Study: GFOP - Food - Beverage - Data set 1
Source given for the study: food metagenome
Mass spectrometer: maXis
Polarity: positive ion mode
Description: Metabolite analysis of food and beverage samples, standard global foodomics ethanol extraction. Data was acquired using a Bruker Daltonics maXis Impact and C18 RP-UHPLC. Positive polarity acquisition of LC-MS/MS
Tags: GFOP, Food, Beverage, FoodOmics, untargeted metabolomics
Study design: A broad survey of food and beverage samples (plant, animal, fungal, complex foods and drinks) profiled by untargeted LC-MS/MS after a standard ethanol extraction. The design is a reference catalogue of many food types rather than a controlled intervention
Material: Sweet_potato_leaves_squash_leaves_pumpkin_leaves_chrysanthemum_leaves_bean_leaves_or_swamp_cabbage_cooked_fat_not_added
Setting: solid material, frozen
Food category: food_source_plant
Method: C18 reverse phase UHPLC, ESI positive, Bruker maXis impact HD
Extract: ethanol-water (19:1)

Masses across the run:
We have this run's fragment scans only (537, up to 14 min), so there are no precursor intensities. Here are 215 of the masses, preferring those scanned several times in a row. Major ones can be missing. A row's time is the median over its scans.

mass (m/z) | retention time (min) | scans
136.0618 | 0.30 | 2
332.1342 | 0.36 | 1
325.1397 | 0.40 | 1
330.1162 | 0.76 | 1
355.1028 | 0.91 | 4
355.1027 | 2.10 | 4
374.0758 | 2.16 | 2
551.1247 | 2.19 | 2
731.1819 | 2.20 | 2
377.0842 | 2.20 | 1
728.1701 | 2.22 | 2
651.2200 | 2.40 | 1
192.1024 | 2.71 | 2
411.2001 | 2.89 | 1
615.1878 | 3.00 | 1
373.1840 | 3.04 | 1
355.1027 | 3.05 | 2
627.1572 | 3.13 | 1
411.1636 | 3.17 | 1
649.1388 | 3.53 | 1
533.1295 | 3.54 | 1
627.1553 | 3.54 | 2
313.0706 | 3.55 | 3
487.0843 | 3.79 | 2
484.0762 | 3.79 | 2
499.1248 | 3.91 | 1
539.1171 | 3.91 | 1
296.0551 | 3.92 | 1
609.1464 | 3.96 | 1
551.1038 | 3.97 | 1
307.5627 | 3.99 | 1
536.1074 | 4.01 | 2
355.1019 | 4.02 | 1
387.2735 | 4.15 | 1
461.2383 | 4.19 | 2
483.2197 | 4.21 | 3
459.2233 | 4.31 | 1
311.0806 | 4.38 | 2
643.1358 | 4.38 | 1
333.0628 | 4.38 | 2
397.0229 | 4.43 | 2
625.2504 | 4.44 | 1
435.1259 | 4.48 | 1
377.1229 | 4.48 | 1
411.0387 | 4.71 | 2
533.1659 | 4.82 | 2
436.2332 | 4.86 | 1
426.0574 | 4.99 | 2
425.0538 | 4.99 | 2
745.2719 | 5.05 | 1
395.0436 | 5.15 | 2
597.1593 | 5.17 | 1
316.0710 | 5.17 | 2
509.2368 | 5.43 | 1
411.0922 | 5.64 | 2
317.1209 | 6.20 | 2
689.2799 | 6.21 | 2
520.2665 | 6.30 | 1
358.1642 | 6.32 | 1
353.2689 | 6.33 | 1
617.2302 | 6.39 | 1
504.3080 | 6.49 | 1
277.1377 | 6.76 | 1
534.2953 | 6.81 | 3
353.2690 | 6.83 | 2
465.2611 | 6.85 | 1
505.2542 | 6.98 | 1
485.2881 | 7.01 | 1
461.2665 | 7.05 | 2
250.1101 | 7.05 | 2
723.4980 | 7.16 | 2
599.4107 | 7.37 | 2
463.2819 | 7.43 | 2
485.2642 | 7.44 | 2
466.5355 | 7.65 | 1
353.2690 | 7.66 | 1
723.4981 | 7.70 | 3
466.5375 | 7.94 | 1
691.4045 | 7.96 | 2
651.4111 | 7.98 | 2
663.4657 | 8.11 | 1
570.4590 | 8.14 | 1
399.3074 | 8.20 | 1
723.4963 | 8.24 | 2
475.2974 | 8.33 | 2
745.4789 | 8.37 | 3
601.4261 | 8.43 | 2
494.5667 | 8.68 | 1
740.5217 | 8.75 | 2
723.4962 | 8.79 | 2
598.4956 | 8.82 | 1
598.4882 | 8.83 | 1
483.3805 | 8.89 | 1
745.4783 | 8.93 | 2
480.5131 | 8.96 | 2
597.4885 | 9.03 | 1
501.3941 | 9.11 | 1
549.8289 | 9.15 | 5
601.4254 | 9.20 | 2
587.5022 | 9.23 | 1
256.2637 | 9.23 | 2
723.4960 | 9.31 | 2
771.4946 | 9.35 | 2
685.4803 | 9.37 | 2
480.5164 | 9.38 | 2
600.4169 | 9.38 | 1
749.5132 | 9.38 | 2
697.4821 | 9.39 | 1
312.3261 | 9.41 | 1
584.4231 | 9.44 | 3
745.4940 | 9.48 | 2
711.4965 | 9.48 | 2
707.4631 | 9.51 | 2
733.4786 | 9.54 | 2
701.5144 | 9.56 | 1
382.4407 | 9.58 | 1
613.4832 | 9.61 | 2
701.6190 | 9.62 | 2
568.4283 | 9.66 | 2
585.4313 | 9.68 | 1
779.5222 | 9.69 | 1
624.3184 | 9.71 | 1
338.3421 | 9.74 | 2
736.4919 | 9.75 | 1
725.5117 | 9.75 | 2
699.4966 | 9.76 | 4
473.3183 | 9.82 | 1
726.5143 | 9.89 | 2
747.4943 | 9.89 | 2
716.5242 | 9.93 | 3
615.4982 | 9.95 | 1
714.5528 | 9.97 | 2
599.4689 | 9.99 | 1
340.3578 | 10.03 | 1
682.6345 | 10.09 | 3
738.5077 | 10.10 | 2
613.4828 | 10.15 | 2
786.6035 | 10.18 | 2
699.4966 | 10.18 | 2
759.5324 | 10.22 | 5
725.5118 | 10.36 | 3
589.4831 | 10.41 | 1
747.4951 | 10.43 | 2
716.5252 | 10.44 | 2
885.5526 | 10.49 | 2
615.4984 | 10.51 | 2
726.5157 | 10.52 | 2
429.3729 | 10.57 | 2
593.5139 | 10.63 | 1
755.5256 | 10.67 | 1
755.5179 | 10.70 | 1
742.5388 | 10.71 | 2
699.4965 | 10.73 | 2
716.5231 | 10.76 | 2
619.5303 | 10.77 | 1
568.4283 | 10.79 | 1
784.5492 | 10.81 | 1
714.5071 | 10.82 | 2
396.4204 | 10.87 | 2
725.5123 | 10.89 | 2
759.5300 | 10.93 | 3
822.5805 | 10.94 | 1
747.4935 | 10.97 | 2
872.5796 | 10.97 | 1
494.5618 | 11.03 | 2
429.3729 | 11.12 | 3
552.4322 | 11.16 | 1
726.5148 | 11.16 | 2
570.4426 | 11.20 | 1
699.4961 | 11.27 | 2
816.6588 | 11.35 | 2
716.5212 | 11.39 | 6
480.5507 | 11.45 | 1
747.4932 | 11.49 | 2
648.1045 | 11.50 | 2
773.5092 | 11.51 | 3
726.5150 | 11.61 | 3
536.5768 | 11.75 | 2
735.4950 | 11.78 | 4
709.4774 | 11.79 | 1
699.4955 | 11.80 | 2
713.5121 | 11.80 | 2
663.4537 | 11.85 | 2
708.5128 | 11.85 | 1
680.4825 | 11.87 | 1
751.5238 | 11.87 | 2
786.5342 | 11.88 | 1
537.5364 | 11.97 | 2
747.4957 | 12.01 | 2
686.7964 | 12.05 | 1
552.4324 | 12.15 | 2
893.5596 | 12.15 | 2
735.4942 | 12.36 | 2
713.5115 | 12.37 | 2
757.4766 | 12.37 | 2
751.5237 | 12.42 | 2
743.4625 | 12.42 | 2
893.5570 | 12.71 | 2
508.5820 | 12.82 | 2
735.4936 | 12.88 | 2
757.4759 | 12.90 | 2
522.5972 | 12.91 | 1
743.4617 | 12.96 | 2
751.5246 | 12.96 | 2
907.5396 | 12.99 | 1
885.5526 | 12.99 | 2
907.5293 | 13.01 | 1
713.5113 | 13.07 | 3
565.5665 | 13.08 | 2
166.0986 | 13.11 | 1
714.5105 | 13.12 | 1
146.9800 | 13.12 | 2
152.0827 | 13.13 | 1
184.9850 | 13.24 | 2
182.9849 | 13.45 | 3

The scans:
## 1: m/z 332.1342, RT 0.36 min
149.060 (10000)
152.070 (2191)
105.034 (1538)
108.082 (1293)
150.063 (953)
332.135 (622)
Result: [M+H]+ of C14H21NO8; a weak lead is Pyridoxine + O-Hex, Cc1ncc(COC2OC(CO)C(O)C(O)C2O)c(CO)c1O or something close to it. This scan alone may not settle the call. Estimated probability 0.57.
Assigned peaks:
- 332.135 C14H22NO8+ precursor
- 152.070 C8H10NO2+
- 149.060 C9H9O2+
- 108.082 C7H10N+
- 105.034 C7H5O+
Candidates for C14H21NO8 [M+H]+, with the chance of each:
- 0.20 Pyridoxine + O-Hex, Cc1ncc(COC2OC(CO)C(O)C(O)C2O)c(CO)c1O
- 0.05 Cc1ncc(COCC2OC(O)C(O)C(O)C2O)c(CO)c1O
- 0.03 Cc1ncc(COC2(CO)OC(CO)C(O)C2O)c(CO)c1O
- 0.72 something else

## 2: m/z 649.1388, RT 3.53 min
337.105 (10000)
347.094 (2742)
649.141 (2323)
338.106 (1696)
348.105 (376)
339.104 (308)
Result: [M+Na]+ of C27H30O17; a weak lead is q-Gal-glu, O=c1c(OC2OC(CO)C(O)C(O)C2O)c(-c2ccc(O)c(O)c2)oc2cc(OC3OC(CO)C(O)C(O)C3O)cc(O)c12 or something close to it. Estimated probability 0.51. Class: Flavonoids. This scan alone may not settle the call.
Assigned peaks:
- 649.141 C27H30NaO17+ precursor
- 347.094 C12H20NaO10+
- 337.105 C18H18NaO5+

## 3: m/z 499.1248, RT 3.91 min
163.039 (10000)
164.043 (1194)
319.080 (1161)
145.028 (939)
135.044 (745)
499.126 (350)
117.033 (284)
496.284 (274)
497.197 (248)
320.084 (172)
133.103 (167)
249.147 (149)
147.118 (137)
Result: Neutral formula C25H24O12 ([M+H-H2O]+); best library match Isochlorogenic acid A, SMILES O=C(C=Cc1ccc(O)c(O)c1)OC1CC(O)(C(=O)O)CC(OC(=O)C=Cc2ccc(O)c(O)c2)C1O. The spectrum does not separate it from Cynarin (O=C(C=Cc1ccc(O)c(O)c1)OC1CC(OC(=O)C=Cc2ccc(O)c(O)c2)(C(=O)O)CC(O)C1O). (Organic oxygen compounds / Organooxygen compounds).
Assigned peaks:
- 499.126 C25H23O11+ precursor
- 319.080 C16H15O7+
- 163.039 C9H7O3+
- 145.028 C9H5O2+
- 135.044 C8H7O2+
- 117.033 C8H5O+

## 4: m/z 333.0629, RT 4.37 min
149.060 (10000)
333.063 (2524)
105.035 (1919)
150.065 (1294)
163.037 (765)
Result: Likely Sulfadimethoxine, COc1cc(NS(=O)(=O)c2ccc(N)cc2)nc(OC)n1 (C12H14N4O4S, [M+Na]+). Estimated probability 0.74. Class: Benzene and substituted derivatives. Another ion of the same compound would help confirm this.
Assigned peaks:
- 333.063 C12H14N4NaO4S+ precursor
- 163.037 C7H8NaO3+
- 149.060 C9H9O2+

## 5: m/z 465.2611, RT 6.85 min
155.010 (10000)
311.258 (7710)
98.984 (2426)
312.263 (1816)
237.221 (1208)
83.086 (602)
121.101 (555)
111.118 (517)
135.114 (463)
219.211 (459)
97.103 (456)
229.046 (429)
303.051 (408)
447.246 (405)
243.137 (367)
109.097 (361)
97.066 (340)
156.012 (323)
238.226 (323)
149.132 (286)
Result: A weak lead: LPG 16:1, C22H43O9P, [M+H-H2O]+. Estimated probability 0.66.
Assigned peaks:
- 311.258 C19H35O3+
- 237.221 C16H29O+
- 229.046 C6H14O7P+
- 219.211 C16H27+
- 155.010 C3H8O5P+
- 121.101 C9H13+
- 111.118 C8H15+
- 98.984 H4O4P+
- 83.086 C6H11+

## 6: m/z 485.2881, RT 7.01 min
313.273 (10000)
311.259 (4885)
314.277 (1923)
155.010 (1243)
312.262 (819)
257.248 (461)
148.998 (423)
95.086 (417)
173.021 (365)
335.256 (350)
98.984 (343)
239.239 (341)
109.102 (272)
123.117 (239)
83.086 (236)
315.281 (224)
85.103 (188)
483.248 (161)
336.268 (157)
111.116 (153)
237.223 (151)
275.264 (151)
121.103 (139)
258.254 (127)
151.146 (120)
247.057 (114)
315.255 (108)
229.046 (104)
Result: Level 3: C22H45O9P | [M+H]+ | LPG 16:0 or isomer. (lysophosphatidylglycerol).
Assigned peaks:
- 313.273 C19H37O3+
- 257.248 C16H33O2+
- 247.057 C6H16O8P+
- 173.021 C3H10O6P+
- 155.010 C3H8O5P+
- 109.102 C8H13+

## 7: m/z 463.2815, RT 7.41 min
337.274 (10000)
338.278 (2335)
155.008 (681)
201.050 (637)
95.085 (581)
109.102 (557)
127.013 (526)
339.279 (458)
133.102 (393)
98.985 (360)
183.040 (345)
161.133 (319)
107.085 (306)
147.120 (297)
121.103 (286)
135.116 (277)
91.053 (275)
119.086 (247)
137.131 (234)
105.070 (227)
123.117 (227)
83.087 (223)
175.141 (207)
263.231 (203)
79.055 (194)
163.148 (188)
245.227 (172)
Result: [M+H]+ of C23H43O7P; a weak lead is CCCCCC=CCC=CCCCCCCCC(=O)OCC(O)COP(=O)(O)OCC or something close to it. This scan alone may not settle the call. Estimated probability 0.63.
Assigned peaks:
- 337.274 C21H37O3+
- 95.085 C7H11+

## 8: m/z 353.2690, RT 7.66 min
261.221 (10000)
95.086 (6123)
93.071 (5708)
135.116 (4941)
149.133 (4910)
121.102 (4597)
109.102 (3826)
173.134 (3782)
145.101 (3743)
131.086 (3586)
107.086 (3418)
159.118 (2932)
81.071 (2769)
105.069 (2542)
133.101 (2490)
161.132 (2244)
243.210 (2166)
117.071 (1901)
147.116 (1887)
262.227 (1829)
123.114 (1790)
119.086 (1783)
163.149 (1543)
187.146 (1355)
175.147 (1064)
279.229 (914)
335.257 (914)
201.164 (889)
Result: Lipid MG 18:3 (C21H36O4, [M+H]+); chains and positions are not fixed. Estimated probability 0.92.
Assigned peaks:
- 335.257 C21H35O3+
- 261.221 C18H29O+
- 243.210 C18H27+
- 163.149 C12H19+
- 161.132 C12H17+
- 159.118 C12H15+
- 149.133 C11H17+
- 147.116 C11H15+
- 145.101 C11H13+
- 135.116 C10H15+
- 133.101 C10H13+
- 131.086 C10H11+
- 121.102 C9H13+
- 119.086 C9H11+
- 117.071 C9H9+
- 109.102 C8H13+
- 107.086 C8H11+
- 105.069 C8H9+
- 95.086 C7H11+
- 81.071 C6H9+

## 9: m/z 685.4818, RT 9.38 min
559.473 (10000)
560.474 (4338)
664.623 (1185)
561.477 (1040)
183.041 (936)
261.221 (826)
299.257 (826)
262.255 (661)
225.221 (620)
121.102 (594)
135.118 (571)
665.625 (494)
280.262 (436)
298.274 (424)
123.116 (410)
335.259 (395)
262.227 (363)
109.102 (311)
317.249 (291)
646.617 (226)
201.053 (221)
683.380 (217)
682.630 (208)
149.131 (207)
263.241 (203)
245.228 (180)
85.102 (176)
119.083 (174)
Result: [M+H]+ of C38H69O8P; a weak lead is CCC=CCC=CCC=CCCCCCCCC(=O)OC(COC(=O)CCCCCCCCCCCCCC)COP(=O)(O)OCC or something close to it. Estimated probability 0.53. Class: Glycerophospholipids.
Assigned peaks:
- 559.473 C36H63O4+
- 261.221 C18H29O+
- 225.221 C15H29O+
- 183.041 C5H12O5P+
- 135.118 C10H15+
- 123.116 C9H15+
- 121.102 C9H13+
Candidates for C38H69O8P [M+H]+, with the chance of each:
- 0.32 CCC=CCC=CCC=CCCCCCCCC(=O)OC(COC(=O)CCCCCCCCCCCCCC)COP(=O)(O)OCC
- 0.68 something else

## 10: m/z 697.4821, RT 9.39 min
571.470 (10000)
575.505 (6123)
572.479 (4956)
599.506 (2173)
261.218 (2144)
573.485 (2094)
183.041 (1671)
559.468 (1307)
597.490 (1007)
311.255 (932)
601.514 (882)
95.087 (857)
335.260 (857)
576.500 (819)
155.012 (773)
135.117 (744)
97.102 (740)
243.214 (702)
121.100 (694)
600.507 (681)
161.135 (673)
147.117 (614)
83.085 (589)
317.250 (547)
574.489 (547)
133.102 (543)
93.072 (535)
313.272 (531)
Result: [M+H]+ of C39H69O8P; a weak lead is CCC=CCC=CCC=CCCCCCCCC(=O)OC(COC(=O)CCCCCCCC=CCCCCCC)COP(=O)(O)OCC or something close to it. Estimated probability 0.53. Class: Glycerophospholipids.
Assigned peaks:
- 597.490 C39H65O4+
- 575.505 C37H67O4+
- 572.479 C37H64O4+•
- 571.470 C37H63O4+
- 183.041 C5H12O5P+
- 147.117 C11H15+
- 135.117 C10H15+
- 133.102 C10H13+
- 121.100 C9H13+
- 97.102 C7H13+
- 83.085 C6H11+
Candidates for C39H69O8P [M+H]+, with the chance of each:
- 0.17 CCC=CCC=CCC=CCCCCCCCC(=O)OC(COC(=O)CCCCCCCC=CCCCCCC)COP(=O)(O)OCC
- 0.06 CCC=CCC=CCC=CCCCCCCCCCC(=O)OC(COC(=O)CCCCCCCC=CCCCC)COP(=O)(O)OCC
- 0.04 CCC=CCC=CCC=CCCCCCCCC(=O)OCC(COP(=O)(O)OCC)OC(=O)CCCCCCCC=CCCCCCC (in silico)
- 0.73 something else

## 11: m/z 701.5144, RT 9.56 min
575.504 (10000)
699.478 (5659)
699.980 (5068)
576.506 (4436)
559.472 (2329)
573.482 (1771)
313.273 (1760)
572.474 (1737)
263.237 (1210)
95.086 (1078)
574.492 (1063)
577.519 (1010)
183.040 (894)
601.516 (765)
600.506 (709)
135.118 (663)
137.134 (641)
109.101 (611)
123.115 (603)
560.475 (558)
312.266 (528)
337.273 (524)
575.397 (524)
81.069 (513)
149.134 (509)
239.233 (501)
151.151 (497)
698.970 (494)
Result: [M+H]+ of C39H73O8P; a weak lead is 1-palmitoyl-2-linoleoyl-glycero-3-phosphoethanol, CCCCCC=CCC=CCCCCCCCC(=O)OC(COC(=O)CCCCCCCCCCCCCCC)COP(=O)(O)OCC or something close to it. Estimated probability 0.63. Class: Glycerophospholipids.
Assigned peaks:
- 577.519 C37H69O4+
- 575.504 C37H67O4+
- 559.472 C36H63O4+
- 337.273 C21H37O3+
- 313.273 C19H37O3+
- 263.237 C18H31O+
- 109.101 C8H13+
- 95.086 C7H11+
- 81.069 C6H9+

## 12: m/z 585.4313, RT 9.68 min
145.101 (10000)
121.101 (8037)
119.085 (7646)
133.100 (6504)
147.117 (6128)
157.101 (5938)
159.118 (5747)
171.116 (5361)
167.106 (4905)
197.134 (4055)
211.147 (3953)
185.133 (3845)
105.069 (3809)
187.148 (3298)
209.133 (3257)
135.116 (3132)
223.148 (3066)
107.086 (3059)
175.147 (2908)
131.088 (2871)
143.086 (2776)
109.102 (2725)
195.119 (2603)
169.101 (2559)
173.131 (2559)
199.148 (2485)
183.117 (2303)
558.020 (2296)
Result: C40H56O3, [M+H]+: Antheraxanthin or an isomer (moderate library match). C(C=CC(C)=CC=CC=C(C)C=CC=C(C)C=CC12OC1(C)CC(O)CC2(C)C)=C(C)C=CC1=C(C)CC(O)CC1(C)C. (Lipids and lipid-like molecules > Prenol lipids).
Assigned peaks:
- 223.148 C17H19+
- 209.133 C16H17+
- 199.148 C15H19+
- 187.148 C14H19+
- 185.133 C14H17+
- 183.117 C14H15+
- 171.116 C13H15+
- 169.101 C13H13+
- 159.118 C12H15+
- 157.101 C12H13+
- 147.117 C11H15+
- 145.101 C11H13+
- 143.086 C11H11+
- 135.116 C10H15+
- 121.101 C9H13+
- 119.085 C9H11+
- 109.102 C8H13+
- 107.086 C8H11+
- 105.069 C8H9+

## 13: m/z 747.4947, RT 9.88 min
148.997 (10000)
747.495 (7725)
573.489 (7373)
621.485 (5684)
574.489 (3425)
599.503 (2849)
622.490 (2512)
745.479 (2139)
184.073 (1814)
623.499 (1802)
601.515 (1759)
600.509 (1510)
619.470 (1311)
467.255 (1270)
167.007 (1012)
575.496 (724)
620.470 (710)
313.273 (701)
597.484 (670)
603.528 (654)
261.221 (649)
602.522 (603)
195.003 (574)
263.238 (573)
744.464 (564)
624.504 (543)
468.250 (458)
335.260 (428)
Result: [M+Na]+ of C41H73O8P: CCCCCC=CCC=CCCCCCCCC(=O)OCC(COP(=O)(O)OCC)OC(=O)CCCCCCCC=CCC=CCCCCC, or an isomer much like it. Estimated probability 0.92. Class: Glycerophospholipids.
Assigned peaks:
- 747.495 C41H73NaO8P+ precursor
- 623.499 C39H68NaO4+
- 601.515 C37H70NaO4+
- 573.489 C37H65O4+
- 313.273 C19H37O3+
- 263.238 C18H31O+
- 261.221 C18H29O+
- 195.003 C3H9NaO6P+
- 167.007 C2H9NaO5P+
- 148.997 C2H7NaO4P+
Candidates for C41H73O8P [M+Na]+, with the chance of each:
- 0.26 CCCCCC=CCC=CCCCCCCCC(=O)OCC(COP(=O)(O)OCC)OC(=O)CCCCCCCC=CCC=CCCCCC
- 0.12 CCCCCC=CCC=CCC=CCC=CCCCC(=O)OC(COC(=O)CCCCCCCCCCCCCCC)COP(=O)(O)OCC
- 0.06 CCC=CCC=CCC=CCC=CCCC(=O)OC(COC(=O)CCCCCCCCCCCCCCCCCCC)COP(=O)(O)OCC
- 0.56 something else

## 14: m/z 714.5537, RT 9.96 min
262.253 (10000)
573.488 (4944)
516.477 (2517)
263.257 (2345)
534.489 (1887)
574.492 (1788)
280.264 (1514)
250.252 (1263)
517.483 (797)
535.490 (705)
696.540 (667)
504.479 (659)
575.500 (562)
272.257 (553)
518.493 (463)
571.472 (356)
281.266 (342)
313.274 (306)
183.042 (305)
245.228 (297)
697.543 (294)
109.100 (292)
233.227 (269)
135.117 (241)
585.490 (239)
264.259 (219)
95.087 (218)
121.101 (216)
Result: A weak lead: HexCer 34:2;O3, C40H75NO9, [M+H]+. Estimated probability 0.51.
Assigned peaks:
- 696.540 C40H74NO8+
- 573.488 C37H65O4+
- 534.489 C34H64NO3+
- 518.493 C34H64NO2+
- 516.477 C34H62NO2+
- 504.479 C33H62NO2+
- 280.264 C18H34NO+
- 262.253 C18H32N+
- 250.252 C17H32N+

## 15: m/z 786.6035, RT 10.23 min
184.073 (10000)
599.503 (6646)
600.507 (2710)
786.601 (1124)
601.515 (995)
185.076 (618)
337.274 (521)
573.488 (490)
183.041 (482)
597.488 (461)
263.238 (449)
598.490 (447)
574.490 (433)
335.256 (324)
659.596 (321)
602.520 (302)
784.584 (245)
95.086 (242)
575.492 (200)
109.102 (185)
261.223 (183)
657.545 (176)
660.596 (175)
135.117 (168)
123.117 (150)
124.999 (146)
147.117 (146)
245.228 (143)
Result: Level 3: PC 36:2 | C44H84NO8P | [M+H]+.
Assigned peaks:
- 786.601 C44H85NO8P+ precursor
- 573.488 C37H65O4+
- 337.274 C21H37O3+
- 263.238 C18H31O+
- 184.073 C5H15NO4P+
- 183.041 C5H12O5P+

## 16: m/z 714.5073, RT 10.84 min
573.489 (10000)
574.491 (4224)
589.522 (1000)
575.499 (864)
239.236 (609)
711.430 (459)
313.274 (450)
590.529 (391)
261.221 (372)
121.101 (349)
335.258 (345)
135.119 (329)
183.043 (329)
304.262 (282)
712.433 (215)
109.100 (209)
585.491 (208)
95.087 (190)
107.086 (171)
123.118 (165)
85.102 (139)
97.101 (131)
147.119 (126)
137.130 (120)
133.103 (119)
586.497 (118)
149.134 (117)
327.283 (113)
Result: PE 34:3, C39H72NO8P, [M+H]+; phosphatidylethanolamine by its class-specific fragments.
Assigned peaks:
- 573.489 C37H65O4+
- 313.274 C19H37O3+

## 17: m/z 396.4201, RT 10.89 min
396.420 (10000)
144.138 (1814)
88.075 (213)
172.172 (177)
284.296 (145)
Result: [M+H]+ of C26H53NO; probably N-octadecyloctanamide, CCCCCCCCCCCCCCCCCCNC(=O)CCCCCCC or a near isomer. Estimated probability 0.77. Class: Fatty Acyls.
Assigned peaks:
- 396.420 C26H54NO+ precursor
- 284.296 C18H38NO+
- 144.138 C8H18NO+
- 88.075 C4H10NO+

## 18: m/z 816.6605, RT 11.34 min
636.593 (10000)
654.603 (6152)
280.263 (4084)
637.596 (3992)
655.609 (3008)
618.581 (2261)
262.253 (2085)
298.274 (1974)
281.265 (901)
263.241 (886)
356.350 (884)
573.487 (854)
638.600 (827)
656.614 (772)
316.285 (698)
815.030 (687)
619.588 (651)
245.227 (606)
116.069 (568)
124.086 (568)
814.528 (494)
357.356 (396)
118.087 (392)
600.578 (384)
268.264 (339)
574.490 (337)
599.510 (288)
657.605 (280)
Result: A weak lead: HexCer 40:1;O4, C46H89NO10, [M+H]+. Estimated probability 0.67.
Assigned peaks:
- 654.603 C40H80NO5+
- 636.593 C40H78NO4+
- 618.581 C40H76NO3+
- 316.285 C18H38NO3+
- 298.274 C18H36NO2+
- 280.263 C18H34NO+
- 262.253 C18H32N+

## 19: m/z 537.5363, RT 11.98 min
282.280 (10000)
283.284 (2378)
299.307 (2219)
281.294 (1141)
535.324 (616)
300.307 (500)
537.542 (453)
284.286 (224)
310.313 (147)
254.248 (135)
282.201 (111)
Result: [M+H]+ of C34H68N2O2; a weak lead is N-[2-(hexadecanoylamino)ethyl]hexadecanamide, CCCCCCCCCCCCCCCC(=O)NCCNC(=O)CCCCCCCCCCCCCCC or something close to it. Estimated probability 0.68. Class: Fatty Acyls.
Assigned peaks:
- 299.307 C18H39N2O+
- 282.280 C18H36NO+
- 281.294 C18H37N2+

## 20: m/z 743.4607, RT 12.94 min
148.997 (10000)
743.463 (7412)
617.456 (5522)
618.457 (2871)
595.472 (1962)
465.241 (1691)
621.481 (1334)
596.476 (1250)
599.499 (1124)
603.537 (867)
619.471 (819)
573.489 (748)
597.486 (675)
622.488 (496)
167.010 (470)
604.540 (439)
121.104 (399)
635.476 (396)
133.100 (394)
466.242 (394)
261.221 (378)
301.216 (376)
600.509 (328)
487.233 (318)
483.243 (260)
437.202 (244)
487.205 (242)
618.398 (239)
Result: [M+Na]+ of C41H69O8P; a weak lead is CCC=CCC=CCC=CCCCCCCCC(=O)OCC(COP(=O)(O)OCC)OC(=O)CCCCCCCC=CCC=CCC=CCC or something close to it. Estimated probability 0.51. Class: Glycerophospholipids.
Assigned peaks:
- 743.463 C41H69NaO8P+ precursor
- 619.471 C39H64NaO4+
- 596.476 C37H65NaO4+•
- 595.472 C39H63O4+
- 573.489 C37H65O4+
- 465.241 C25H38O6P+
- 148.997 C2H7NaO4P+

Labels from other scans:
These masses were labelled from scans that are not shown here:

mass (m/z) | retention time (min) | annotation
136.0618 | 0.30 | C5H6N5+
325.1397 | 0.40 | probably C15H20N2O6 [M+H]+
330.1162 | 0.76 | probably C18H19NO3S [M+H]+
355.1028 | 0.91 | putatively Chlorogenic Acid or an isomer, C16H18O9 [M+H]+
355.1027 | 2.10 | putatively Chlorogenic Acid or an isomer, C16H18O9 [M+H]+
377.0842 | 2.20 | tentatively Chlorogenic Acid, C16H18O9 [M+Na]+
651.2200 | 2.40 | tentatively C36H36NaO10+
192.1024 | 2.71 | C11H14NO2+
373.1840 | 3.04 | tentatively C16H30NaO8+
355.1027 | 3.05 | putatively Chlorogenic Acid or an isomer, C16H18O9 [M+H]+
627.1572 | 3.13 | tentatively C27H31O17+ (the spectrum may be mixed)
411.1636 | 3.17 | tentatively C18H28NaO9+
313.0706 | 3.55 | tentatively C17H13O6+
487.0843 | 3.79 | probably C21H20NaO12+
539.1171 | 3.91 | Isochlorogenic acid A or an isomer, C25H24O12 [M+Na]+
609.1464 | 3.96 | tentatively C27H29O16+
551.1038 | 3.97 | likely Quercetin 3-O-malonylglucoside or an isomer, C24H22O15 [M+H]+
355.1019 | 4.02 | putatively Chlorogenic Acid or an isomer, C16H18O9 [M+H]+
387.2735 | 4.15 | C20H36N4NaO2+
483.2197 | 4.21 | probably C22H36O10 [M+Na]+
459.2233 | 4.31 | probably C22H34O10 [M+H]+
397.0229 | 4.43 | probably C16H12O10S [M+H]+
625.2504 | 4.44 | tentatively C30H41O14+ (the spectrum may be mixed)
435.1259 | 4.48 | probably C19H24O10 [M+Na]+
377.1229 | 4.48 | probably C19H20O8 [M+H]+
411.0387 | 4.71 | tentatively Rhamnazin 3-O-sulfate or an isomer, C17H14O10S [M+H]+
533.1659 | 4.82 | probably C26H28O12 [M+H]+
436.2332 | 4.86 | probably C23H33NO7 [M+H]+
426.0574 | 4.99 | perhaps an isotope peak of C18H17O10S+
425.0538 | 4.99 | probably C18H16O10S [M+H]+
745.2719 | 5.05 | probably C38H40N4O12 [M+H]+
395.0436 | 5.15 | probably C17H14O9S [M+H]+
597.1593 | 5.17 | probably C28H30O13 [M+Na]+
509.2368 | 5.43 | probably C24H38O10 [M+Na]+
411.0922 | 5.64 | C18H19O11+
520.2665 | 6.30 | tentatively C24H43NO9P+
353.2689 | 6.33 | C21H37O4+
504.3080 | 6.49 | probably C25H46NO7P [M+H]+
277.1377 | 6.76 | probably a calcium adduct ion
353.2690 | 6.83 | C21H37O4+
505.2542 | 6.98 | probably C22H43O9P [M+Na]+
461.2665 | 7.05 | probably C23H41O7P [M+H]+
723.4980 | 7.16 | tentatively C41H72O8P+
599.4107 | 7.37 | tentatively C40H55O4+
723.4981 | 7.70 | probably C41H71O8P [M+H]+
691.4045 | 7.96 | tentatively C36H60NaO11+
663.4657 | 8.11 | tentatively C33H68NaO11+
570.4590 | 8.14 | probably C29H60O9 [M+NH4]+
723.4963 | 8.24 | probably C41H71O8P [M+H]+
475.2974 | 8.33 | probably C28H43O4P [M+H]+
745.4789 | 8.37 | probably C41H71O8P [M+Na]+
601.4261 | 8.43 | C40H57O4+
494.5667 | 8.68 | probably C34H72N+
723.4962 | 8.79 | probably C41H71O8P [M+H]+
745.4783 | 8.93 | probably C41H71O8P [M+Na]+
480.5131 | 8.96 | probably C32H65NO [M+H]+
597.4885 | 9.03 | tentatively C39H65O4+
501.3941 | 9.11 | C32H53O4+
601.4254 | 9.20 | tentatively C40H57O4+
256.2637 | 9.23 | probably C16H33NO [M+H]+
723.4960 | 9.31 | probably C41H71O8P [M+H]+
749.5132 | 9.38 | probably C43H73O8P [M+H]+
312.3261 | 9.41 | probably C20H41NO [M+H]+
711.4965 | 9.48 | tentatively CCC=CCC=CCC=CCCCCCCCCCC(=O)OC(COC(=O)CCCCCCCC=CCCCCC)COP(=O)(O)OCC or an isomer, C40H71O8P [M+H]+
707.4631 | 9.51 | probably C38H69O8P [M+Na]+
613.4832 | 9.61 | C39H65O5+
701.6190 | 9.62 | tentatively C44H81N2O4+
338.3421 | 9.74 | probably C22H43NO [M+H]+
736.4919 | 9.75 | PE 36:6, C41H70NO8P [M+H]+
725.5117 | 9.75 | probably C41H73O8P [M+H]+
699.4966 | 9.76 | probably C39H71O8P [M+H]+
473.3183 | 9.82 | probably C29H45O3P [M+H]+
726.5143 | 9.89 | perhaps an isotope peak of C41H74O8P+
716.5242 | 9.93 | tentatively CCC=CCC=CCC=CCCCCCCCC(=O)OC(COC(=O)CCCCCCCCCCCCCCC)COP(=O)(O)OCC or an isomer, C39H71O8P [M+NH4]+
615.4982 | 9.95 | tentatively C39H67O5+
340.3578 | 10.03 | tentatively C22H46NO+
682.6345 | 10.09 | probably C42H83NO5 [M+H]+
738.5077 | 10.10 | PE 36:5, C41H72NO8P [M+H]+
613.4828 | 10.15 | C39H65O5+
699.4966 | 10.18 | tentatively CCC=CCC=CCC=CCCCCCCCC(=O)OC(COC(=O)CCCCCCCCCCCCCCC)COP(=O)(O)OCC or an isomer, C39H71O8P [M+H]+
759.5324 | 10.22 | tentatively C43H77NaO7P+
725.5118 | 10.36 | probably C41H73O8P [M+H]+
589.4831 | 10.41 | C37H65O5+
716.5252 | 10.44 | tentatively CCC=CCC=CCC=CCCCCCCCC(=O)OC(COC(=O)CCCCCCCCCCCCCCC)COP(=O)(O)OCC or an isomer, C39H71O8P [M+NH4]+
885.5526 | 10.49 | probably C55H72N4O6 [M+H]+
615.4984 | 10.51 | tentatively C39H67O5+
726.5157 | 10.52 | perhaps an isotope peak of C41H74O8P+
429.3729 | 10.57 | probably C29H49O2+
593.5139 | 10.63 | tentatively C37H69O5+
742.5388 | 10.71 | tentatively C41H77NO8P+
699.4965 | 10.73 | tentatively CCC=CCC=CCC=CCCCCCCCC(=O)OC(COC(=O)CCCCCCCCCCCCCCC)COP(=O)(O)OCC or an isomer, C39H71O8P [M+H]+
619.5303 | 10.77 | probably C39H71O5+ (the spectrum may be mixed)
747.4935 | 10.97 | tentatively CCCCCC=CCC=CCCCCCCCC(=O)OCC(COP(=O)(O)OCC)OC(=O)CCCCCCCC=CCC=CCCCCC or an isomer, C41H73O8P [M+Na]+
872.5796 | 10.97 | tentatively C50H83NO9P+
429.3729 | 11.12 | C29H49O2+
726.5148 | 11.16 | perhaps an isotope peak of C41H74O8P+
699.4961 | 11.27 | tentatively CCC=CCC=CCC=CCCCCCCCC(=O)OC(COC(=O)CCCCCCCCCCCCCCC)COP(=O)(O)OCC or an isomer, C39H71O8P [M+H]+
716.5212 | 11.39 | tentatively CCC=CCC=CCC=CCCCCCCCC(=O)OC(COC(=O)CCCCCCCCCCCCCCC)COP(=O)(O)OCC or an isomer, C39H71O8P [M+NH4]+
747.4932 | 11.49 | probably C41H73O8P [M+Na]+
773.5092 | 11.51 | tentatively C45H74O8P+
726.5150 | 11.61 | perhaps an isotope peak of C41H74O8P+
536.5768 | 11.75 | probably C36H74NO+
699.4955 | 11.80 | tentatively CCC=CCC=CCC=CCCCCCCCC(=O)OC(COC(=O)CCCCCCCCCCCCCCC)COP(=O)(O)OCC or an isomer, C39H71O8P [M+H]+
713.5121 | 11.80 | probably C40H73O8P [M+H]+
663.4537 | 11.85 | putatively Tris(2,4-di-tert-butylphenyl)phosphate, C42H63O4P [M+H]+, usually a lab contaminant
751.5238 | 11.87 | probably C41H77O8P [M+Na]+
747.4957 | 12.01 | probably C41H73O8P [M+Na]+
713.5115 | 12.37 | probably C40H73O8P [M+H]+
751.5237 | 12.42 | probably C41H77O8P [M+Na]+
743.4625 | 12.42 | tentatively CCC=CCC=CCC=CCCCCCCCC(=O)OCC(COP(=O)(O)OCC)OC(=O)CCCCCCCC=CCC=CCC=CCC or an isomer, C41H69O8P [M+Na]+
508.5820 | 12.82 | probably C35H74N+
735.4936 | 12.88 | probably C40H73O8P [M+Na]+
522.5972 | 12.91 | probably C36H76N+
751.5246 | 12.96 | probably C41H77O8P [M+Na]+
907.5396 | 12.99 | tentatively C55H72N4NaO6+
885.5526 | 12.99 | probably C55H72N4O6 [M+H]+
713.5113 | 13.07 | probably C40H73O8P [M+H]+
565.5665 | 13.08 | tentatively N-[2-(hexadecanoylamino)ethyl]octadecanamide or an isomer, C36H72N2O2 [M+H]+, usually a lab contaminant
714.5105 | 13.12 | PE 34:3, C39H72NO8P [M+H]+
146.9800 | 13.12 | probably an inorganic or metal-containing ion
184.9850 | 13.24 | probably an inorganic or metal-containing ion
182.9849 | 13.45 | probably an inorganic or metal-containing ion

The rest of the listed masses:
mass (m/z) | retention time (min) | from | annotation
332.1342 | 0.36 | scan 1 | tentatively Pyridoxine + O-Hex or an isomer, C14H21NO8 [M+H]+
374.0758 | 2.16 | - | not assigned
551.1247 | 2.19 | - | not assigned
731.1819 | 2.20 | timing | probably [2M+Na]+ of the molecule that gives 377.0842 (tentatively Chlorogenic Acid)
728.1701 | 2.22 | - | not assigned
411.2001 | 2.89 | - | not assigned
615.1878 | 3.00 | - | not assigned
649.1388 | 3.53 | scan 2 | tentatively q-Gal-glu or an isomer, C27H30O17 [M+Na]+
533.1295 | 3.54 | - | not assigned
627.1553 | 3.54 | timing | probably [M+H]+ of the molecule that gives 649.1388 (tentatively q-Gal-glu or an isomer)
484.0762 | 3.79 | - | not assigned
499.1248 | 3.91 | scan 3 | putatively Isochlorogenic acid A or an isomer, C25H24O12 [M+H-H2O]+
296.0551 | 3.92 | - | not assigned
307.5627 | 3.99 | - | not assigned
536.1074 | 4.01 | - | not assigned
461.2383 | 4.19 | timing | probably [M+H]+ of the molecule that gives 483.2197 (C22H36O10)
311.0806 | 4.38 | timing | probably [M+H]+ of the molecule that gives 333.0628 (likely Sulfadimethoxine), often an added standard
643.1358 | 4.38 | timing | probably [2M+Na]+ of the molecule that gives 333.0628 (likely Sulfadimethoxine), often an added standard
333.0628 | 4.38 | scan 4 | likely Sulfadimethoxine, C12H14N4O4S [M+Na]+, often an added standard
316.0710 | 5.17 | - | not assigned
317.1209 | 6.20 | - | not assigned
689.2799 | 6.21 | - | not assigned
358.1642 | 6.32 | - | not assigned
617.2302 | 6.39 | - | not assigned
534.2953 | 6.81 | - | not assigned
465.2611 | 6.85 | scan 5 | tentatively LPG 16:1, C22H43O9P [M+H-H2O]+
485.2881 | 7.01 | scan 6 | tentatively LPG 16:0 or an isomer, C22H45O9P [M+H]+
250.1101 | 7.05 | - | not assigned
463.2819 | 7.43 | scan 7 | tentatively CCCCCC=CCC=CCCCCCCCC(=O)OCC(O)COP(=O)(O)OCC or an isomer, C23H43O7P [M+H]+
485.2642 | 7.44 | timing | probably [M+Na]+ of the molecule that gives 463.2819 (tentatively CCCCCC=CCC=CCCCCCCCC(=O)OCC(O)COP(=O)(O)OCC or an isomer)
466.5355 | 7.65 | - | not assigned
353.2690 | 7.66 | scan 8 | MG 18:3, C21H36O4 [M+H]+
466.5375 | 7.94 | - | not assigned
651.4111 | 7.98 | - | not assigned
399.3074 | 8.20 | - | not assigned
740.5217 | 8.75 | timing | probably [M+NH4]+ of the molecule that gives 723.4962 (C41H71O8P)
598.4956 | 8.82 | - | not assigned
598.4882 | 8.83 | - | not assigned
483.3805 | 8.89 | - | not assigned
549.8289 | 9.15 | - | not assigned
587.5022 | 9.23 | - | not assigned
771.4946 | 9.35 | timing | probably [M+Na]+ of the molecule that gives 749.5132 (C43H73O8P)
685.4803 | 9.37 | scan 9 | tentatively CCC=CCC=CCC=CCCCCCCCC(=O)OC(COC(=O)CCCCCCCCCCCCCC)COP(=O)(O)OCC or an isomer, C38H69O8P [M+H]+
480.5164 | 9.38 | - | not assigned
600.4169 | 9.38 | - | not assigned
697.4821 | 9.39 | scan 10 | tentatively CCC=CCC=CCC=CCCCCCCCC(=O)OC(COC(=O)CCCCCCCC=CCCCCCC)COP(=O)(O)OCC or an isomer, C39H69O8P [M+H]+
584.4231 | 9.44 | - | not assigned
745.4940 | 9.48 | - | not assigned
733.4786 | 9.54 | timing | probably [M+Na]+ of the molecule that gives 711.4965 (C40H71O8P)
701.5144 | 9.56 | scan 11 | tentatively 1-palmitoyl-2-linoleoyl-glycero-3-phosphoethanol or an isomer, C39H73O8P [M+H]+
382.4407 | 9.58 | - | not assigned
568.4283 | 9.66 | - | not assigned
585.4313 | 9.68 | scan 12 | tentatively Antheraxanthin or an isomer, C40H56O3 [M+H]+
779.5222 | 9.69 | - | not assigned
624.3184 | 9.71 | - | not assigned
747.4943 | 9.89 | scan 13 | CCCCCC=CCC=CCCCCCCCC(=O)OCC(COP(=O)(O)OCC)OC(=O)CCCCCCCC=CCC=CCCCCC or an isomer, C41H73O8P [M+Na]+
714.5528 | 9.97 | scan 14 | tentatively HexCer 34:2;O3, C40H75NO9 [M+H]+
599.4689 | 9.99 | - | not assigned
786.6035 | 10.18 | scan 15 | PC 36:2, C44H84NO8P [M+H]+
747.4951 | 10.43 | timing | probably [M+Na]+ of the molecule that gives 725.5118 (C41H73O8P)
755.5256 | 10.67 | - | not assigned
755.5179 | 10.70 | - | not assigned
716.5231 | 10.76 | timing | probably [M+NH4]+ of the molecule that gives 699.4965 (C39H71O8P)
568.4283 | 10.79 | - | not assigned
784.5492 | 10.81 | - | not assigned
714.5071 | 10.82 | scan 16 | PE 34:3, C39H72NO8P [M+H]+
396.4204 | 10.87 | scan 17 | likely N-octadecyloctanamide or an isomer, C26H53NO [M+H]+
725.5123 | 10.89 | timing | probably [M+H]+ of the molecule that gives 747.4935 (C41H73O8P)
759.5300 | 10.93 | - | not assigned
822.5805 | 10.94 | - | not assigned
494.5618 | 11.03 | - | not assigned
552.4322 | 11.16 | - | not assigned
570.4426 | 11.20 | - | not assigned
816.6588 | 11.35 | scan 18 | tentatively HexCer 40:1;O4, C46H89NO10 [M+H]+
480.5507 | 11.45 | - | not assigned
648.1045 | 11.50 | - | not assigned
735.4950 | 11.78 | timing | probably [M+Na]+ of the molecule that gives 713.5121 (C40H73O8P)
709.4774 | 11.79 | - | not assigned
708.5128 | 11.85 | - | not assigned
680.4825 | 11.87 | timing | probably [M+NH4]+ of the molecule that gives 663.4537 (putatively Tris(2,4-di-tert-butylphenyl)phosphate), usually a lab contaminant
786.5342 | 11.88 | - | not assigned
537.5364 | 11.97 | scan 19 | tentatively N-[2-(hexadecanoylamino)ethyl]hexadecanamide or an isomer, C34H68N2O2 [M+H]+, usually a lab contaminant
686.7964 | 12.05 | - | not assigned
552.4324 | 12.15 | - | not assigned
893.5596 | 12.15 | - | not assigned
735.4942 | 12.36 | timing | probably [M+Na]+ of the molecule that gives 713.5115 (C40H73O8P)
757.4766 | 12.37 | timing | probably [M+2Na-H]+ of the molecule that gives 713.5115 (C40H73O8P)
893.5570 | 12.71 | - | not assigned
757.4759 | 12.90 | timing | probably [M+2Na-H]+ of the molecule that gives 735.4936 (C40H73O8P)
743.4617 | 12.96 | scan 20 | tentatively CCC=CCC=CCC=CCCCCCCCC(=O)OCC(COP(=O)(O)OCC)OC(=O)CCCCCCCC=CCC=CCC=CCC or an isomer, C41H69O8P [M+Na]+
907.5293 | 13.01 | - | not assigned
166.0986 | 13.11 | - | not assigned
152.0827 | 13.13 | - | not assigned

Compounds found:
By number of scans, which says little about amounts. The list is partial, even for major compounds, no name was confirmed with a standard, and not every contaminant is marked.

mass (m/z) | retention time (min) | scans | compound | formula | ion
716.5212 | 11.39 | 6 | tentatively CCC=CCC=CCC=CCCCCCCCC(=O)OC(COC(=O)CCCCCCCCCCCCCCC)COP(=O)(O)OCC or an isomer | C39H71O8P | [M+NH4]+
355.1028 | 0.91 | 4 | putatively Chlorogenic Acid or an isomer | C16H18O9 | [M+H]+
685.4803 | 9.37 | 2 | tentatively CCC=CCC=CCC=CCCCCCCCC(=O)OC(COC(=O)CCCCCCCCCCCCCC)COP(=O)(O)OCC or an isomer | C38H69O8P | [M+H]+
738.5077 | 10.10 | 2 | PE 36:5 | C41H72NO8P | [M+H]+
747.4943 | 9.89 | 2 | CCCCCC=CCC=CCCCCCCCC(=O)OCC(COP(=O)(O)OCC)OC(=O)CCCCCCCC=CCC=CCCCCC or an isomer | C41H73O8P | [M+Na]+
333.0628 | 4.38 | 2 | likely Sulfadimethoxine, often an added standard | C12H14N4O4S | [M+Na]+
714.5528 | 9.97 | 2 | tentatively HexCer 34:2;O3 | C40H75NO9 | [M+H]+
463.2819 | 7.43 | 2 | tentatively CCCCCC=CCC=CCCCCCCCC(=O)OCC(O)COP(=O)(O)OCC or an isomer | C23H43O7P | [M+H]+
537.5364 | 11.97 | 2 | tentatively N-[2-(hexadecanoylamino)ethyl]hexadecanamide or an isomer, usually a lab contaminant | C34H68N2O2 | [M+H]+
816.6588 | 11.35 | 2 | tentatively HexCer 40:1;O4 | C46H89NO10 | [M+H]+
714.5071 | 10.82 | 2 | PE 34:3 | C39H72NO8P | [M+H]+
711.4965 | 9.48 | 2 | tentatively CCC=CCC=CCC=CCCCCCCCCCC(=O)OC(COC(=O)CCCCCCCC=CCCCCC)COP(=O)(O)OCC or an isomer | C40H71O8P | [M+H]+
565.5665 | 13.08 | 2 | tentatively N-[2-(hexadecanoylamino)ethyl]octadecanamide or an isomer, usually a lab contaminant | C36H72N2O2 | [M+H]+
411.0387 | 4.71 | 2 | tentatively Rhamnazin 3-O-sulfate or an isomer | C17H14O10S | [M+H]+
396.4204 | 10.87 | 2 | likely N-octadecyloctanamide or an isomer | C26H53NO | [M+H]+
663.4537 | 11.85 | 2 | putatively Tris(2,4-di-tert-butylphenyl)phosphate, usually a lab contaminant | C42H63O4P | [M+H]+
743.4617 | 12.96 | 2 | tentatively CCC=CCC=CCC=CCCCCCCCC(=O)OCC(COP(=O)(O)OCC)OC(=O)CCCCCCCC=CCC=CCC=CCC or an isomer | C41H69O8P | [M+Na]+
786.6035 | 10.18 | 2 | PC 36:2 | C44H84NO8P | [M+H]+
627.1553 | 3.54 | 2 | tentatively q-Gal-glu or an isomer | C27H30O17 | probably [M+H]+
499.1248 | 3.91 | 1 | putatively Isochlorogenic acid A or an isomer | C25H24O12 | [M+H-H2O]+
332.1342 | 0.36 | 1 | tentatively Pyridoxine + O-Hex or an isomer | C14H21NO8 | [M+H]+
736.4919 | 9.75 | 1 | PE 36:6 | C41H70NO8P | [M+H]+
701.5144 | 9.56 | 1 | tentatively 1-palmitoyl-2-linoleoyl-glycero-3-phosphoethanol or an isomer | C39H73O8P | [M+H]+
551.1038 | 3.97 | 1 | likely Quercetin 3-O-malonylglucoside or an isomer | C24H22O15 | [M+H]+
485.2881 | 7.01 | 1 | tentatively LPG 16:0 or an isomer | C22H45O9P | [M+H]+
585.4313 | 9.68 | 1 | tentatively Antheraxanthin or an isomer | C40H56O3 | [M+H]+
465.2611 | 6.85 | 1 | tentatively LPG 16:1 | C22H43O9P | [M+H-H2O]+
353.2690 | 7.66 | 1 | MG 18:3 | C21H36O4 | [M+H]+
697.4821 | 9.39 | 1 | tentatively CCC=CCC=CCC=CCCCCCCCC(=O)OC(COC(=O)CCCCCCCC=CCCCCCC)COP(=O)(O)OCC or an isomer | C39H69O8P | [M+H]+